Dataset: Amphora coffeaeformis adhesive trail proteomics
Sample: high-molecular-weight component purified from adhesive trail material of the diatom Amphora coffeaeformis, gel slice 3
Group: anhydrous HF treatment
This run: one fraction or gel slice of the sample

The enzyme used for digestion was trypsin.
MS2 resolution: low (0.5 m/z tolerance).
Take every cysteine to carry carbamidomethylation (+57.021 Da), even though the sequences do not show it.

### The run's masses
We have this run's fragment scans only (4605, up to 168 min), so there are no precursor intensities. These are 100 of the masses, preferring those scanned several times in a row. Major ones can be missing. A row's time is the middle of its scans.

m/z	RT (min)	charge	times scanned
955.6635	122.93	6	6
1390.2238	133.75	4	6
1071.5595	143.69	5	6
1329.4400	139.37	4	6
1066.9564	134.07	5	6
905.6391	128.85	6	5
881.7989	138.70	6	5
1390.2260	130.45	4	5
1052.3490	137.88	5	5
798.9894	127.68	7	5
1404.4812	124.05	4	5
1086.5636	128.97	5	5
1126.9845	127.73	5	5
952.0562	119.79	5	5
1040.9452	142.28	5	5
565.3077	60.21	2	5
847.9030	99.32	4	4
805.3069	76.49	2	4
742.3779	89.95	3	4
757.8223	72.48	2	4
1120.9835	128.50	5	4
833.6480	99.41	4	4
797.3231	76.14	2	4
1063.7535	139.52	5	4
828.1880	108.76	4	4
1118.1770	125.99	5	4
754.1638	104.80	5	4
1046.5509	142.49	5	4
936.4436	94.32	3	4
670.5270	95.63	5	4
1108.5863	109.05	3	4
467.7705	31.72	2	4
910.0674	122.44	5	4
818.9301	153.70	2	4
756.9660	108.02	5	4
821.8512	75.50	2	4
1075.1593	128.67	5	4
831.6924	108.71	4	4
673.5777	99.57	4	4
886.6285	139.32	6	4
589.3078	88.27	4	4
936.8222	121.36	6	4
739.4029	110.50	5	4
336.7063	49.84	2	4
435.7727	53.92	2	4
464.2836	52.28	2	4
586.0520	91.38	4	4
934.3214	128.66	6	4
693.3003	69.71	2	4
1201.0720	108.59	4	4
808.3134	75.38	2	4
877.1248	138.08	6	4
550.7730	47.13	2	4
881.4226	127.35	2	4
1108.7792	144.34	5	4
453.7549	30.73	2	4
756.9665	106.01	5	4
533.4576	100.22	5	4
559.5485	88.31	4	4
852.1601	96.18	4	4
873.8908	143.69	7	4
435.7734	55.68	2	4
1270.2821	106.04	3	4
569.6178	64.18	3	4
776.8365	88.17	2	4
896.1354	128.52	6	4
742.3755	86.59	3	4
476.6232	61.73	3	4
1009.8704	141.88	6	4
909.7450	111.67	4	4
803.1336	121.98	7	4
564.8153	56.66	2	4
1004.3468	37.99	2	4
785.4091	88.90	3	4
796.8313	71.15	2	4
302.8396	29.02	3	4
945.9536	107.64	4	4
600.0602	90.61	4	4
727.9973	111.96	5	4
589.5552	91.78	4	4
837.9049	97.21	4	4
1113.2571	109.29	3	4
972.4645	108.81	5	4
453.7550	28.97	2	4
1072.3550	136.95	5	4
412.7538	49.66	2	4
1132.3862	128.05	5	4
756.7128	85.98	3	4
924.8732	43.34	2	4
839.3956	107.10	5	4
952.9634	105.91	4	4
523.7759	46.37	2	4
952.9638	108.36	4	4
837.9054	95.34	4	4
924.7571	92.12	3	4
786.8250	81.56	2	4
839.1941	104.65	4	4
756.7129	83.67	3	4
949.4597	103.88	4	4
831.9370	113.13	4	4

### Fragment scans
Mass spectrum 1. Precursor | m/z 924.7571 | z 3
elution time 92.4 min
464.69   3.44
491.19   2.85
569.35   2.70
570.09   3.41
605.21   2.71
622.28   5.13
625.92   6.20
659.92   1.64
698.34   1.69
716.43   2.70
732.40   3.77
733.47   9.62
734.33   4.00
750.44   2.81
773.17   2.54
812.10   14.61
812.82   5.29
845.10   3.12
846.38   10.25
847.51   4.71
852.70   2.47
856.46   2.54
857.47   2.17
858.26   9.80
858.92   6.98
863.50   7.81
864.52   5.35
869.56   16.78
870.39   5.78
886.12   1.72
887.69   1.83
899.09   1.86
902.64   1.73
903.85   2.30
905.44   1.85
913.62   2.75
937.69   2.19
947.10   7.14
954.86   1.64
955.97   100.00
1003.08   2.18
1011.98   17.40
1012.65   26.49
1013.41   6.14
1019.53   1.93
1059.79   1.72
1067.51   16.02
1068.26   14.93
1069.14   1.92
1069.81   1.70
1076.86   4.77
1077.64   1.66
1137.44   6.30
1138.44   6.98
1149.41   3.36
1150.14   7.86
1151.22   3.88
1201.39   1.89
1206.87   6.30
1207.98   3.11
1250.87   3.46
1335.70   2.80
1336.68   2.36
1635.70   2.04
Proposed sequence: LSCNFQIGDDGVTDLPIAGHCEPEK
Confidence: confident
Source protein: VWFD domain-containing protein (A0A516EZ46)
Explained peaks: 1011.98 y19++, 869.56 y16++, 812.10 y15++, 846.38 b7-NH3+, 858.26 y23+++ or b16-H2O++, 733.47 y13++ or b6-NH3+, 863.50 b7+, 1137.44 y10+, 1206.87 y22++, 625.92 y11++, 864.52 b7+ 13C, 622.28 b5+, 847.51 b7-NH3+ 13C, 732.40 b6-H2O+, 1149.41 y21++, 750.44 b6+, 605.21 b5-NH3+, 569.35 y10++, 856.46 y7+, 1635.70 b15+

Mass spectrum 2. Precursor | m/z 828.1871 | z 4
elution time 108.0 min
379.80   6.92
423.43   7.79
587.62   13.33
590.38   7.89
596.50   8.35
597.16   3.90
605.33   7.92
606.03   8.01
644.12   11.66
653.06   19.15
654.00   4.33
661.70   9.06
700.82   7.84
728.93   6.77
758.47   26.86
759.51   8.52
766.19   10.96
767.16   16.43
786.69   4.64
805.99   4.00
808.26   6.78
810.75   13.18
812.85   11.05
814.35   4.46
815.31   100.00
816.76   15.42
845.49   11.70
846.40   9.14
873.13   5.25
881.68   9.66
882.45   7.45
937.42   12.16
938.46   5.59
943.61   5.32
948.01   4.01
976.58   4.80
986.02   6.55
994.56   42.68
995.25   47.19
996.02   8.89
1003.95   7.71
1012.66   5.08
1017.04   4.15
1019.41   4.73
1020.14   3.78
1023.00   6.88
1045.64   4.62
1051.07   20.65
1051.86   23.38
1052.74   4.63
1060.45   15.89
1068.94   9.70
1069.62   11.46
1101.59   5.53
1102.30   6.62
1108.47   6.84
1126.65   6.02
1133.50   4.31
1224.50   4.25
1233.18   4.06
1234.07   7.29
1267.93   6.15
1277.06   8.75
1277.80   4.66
Proposed sequence: IITHPNFNGNTLDNDIMLIKLSSPATLNSR
Confidence: probable
Source protein: Trypsin (P00761, Sus scrofa), a common contaminant
Explained peaks: 994.56 b9+ or y18++, 758.47 y7+, 1051.07 y19++, 587.62 y11++, 937.42 b8+ or y17++, 845.49 y8+, 644.12 y12++, 766.19 y14++, 1068.94 b19++, 881.68 b16-H2O++, 1277.06 b23++, 759.51 y7+ 13C, 605.33 b11++, 590.38 y5+, 379.80 y7++, 1108.47 b10+, 1101.59 y20++, 1012.66 b18++, 976.58 b9-H2O+, 1045.64 y10+, 1233.18 b22++

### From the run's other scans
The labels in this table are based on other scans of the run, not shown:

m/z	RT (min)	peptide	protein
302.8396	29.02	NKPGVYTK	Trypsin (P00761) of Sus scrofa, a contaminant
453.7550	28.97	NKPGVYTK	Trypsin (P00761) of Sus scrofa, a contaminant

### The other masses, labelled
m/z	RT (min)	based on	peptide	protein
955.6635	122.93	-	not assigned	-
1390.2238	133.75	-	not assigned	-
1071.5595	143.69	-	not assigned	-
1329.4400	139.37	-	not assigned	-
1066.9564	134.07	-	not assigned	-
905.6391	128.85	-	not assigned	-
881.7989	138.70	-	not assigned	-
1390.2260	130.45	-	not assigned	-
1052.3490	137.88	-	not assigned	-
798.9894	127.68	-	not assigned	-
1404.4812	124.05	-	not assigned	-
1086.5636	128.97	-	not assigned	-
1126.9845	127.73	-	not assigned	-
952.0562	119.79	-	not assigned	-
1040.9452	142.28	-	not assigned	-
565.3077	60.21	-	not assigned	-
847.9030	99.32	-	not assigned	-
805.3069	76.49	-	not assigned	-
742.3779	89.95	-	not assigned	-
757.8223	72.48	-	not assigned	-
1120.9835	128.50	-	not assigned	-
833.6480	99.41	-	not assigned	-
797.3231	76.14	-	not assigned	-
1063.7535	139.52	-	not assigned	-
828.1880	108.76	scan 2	IITHPNFNGNTLDNDIMLIKLSSPATLNSR	Trypsin (P00761) of Sus scrofa, a contaminant
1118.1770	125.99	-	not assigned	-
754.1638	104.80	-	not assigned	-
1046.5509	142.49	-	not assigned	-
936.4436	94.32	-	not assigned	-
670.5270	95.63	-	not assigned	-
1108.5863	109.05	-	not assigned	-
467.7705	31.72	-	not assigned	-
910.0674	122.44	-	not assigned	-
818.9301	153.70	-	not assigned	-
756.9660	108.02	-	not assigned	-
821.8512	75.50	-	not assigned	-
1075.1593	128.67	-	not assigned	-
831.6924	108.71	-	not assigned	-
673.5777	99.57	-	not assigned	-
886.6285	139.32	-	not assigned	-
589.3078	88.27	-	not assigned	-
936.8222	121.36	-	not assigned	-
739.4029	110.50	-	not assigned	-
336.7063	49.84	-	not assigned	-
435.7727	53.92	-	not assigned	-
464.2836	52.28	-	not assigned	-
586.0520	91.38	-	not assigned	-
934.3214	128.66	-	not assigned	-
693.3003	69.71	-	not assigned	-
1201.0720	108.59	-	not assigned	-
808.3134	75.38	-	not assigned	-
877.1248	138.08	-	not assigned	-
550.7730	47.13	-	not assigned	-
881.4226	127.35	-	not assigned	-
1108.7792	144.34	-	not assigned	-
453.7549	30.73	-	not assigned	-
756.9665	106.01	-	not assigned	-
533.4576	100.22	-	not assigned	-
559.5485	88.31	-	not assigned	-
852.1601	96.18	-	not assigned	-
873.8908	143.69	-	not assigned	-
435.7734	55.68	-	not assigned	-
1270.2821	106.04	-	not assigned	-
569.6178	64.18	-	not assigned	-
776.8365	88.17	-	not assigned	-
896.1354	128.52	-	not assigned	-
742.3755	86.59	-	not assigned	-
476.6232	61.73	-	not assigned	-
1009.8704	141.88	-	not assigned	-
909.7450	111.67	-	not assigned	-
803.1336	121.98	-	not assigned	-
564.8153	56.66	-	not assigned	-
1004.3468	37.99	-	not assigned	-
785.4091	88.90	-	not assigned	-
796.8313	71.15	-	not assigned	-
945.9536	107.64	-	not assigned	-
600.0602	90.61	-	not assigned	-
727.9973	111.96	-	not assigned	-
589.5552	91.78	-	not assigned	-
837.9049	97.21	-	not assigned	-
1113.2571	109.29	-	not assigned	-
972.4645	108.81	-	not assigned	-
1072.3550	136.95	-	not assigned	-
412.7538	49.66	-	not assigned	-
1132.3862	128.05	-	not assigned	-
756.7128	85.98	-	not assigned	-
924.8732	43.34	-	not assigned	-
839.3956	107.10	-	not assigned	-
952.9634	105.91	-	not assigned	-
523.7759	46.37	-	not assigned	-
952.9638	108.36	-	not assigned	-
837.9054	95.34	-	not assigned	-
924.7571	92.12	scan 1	LSCNFQIGDDGVTDLPIAGHCEPEK	VWFD domain-containing protein (A0A516EZ46)
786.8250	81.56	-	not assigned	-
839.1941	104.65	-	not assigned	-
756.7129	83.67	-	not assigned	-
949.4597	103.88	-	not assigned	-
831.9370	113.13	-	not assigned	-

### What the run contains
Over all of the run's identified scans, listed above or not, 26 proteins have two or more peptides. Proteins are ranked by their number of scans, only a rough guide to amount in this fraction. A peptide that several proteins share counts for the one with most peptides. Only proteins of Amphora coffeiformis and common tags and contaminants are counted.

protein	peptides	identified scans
Trypsin (P00761, Sus scrofa), a common contaminant	14	134
Keratin, type II cytoskeletal 1 (KRT1, P04264, Homo sapiens), a common contaminant	22	36
VWFD domain-containing protein (A0A516EZ46)	10	30
Keratin, type I cytoskeletal 10 (KRT10, P13645, Homo sapiens), a common contaminant	19	27
VWFD domain-containing protein (A0A516EZ61)	15	23
Keratin, type II cytoskeletal 2 epidermal (KRT2, P35908, Homo sapiens), a common contaminant	17	20
Keratin, type I cytoskeletal 9 (KRT9, P35527, Homo sapiens), a common contaminant	14	20
Albumin (ALB, P02769, Bos taurus), a common contaminant	14	19
VWFD domain-containing protein (A0A516EZ43)	7	19
VWFD domain-containing protein (A0A516EZ45)	4	7
ATP synthase subunit beta (ACOF00016_LOCUS10512, A0A7S3P4X2)	5	5
Keratin, type II cytoskeletal 5 (KRT5, P13647, Homo sapiens), a common contaminant	4	5
Actin (ACOF00016_LOCUS7353, A0A7S3L3A0)	4	4
Oxygen-evolving enhancer protein (ACOF00016_LOCUS10568, A0A7S3P902)	3	3
Histone H2B (ACOF00016_LOCUS1373, A0A6S8JC38)	3	3
Keratin, type I cytoskeletal 14 (KRT14, P02533, Homo sapiens), a common contaminant	2	2
Uncharacterized protein (A0A516EZ42)	2	2
Heat shock protein 70 (ACOF00016_LOCUS4304, A0A7S3KZX9)	2	2
ferredoxin--NADP(+) reductase (ACOF00016_LOCUS286, A0A7S3KXA5)	2	2
VWFD domain-containing protein (A0A516EZ38)	2	2
Ribulose bisphosphate carboxylase large chain (ACOF00016_LOCUS1220, A0A7S3KWI0)	2	2
Adenosylhomocysteinase (ACOF00016_LOCUS9162, A0A7S3L4Z1)	2	2
TOG domain-containing protein (ACOF00016_LOCUS6237, A0A7S3L267)	2	2
Uncharacterized protein (ACOF00016_LOCUS5919, A0A7S3P6E4)	2	2
14-3-3 domain-containing protein (ACOF00016_LOCUS3648, A0A7S3P1E6)	2	2
Uncharacterized protein (ACOF00016_LOCUS17209, A0A7S3LIC3)	2	2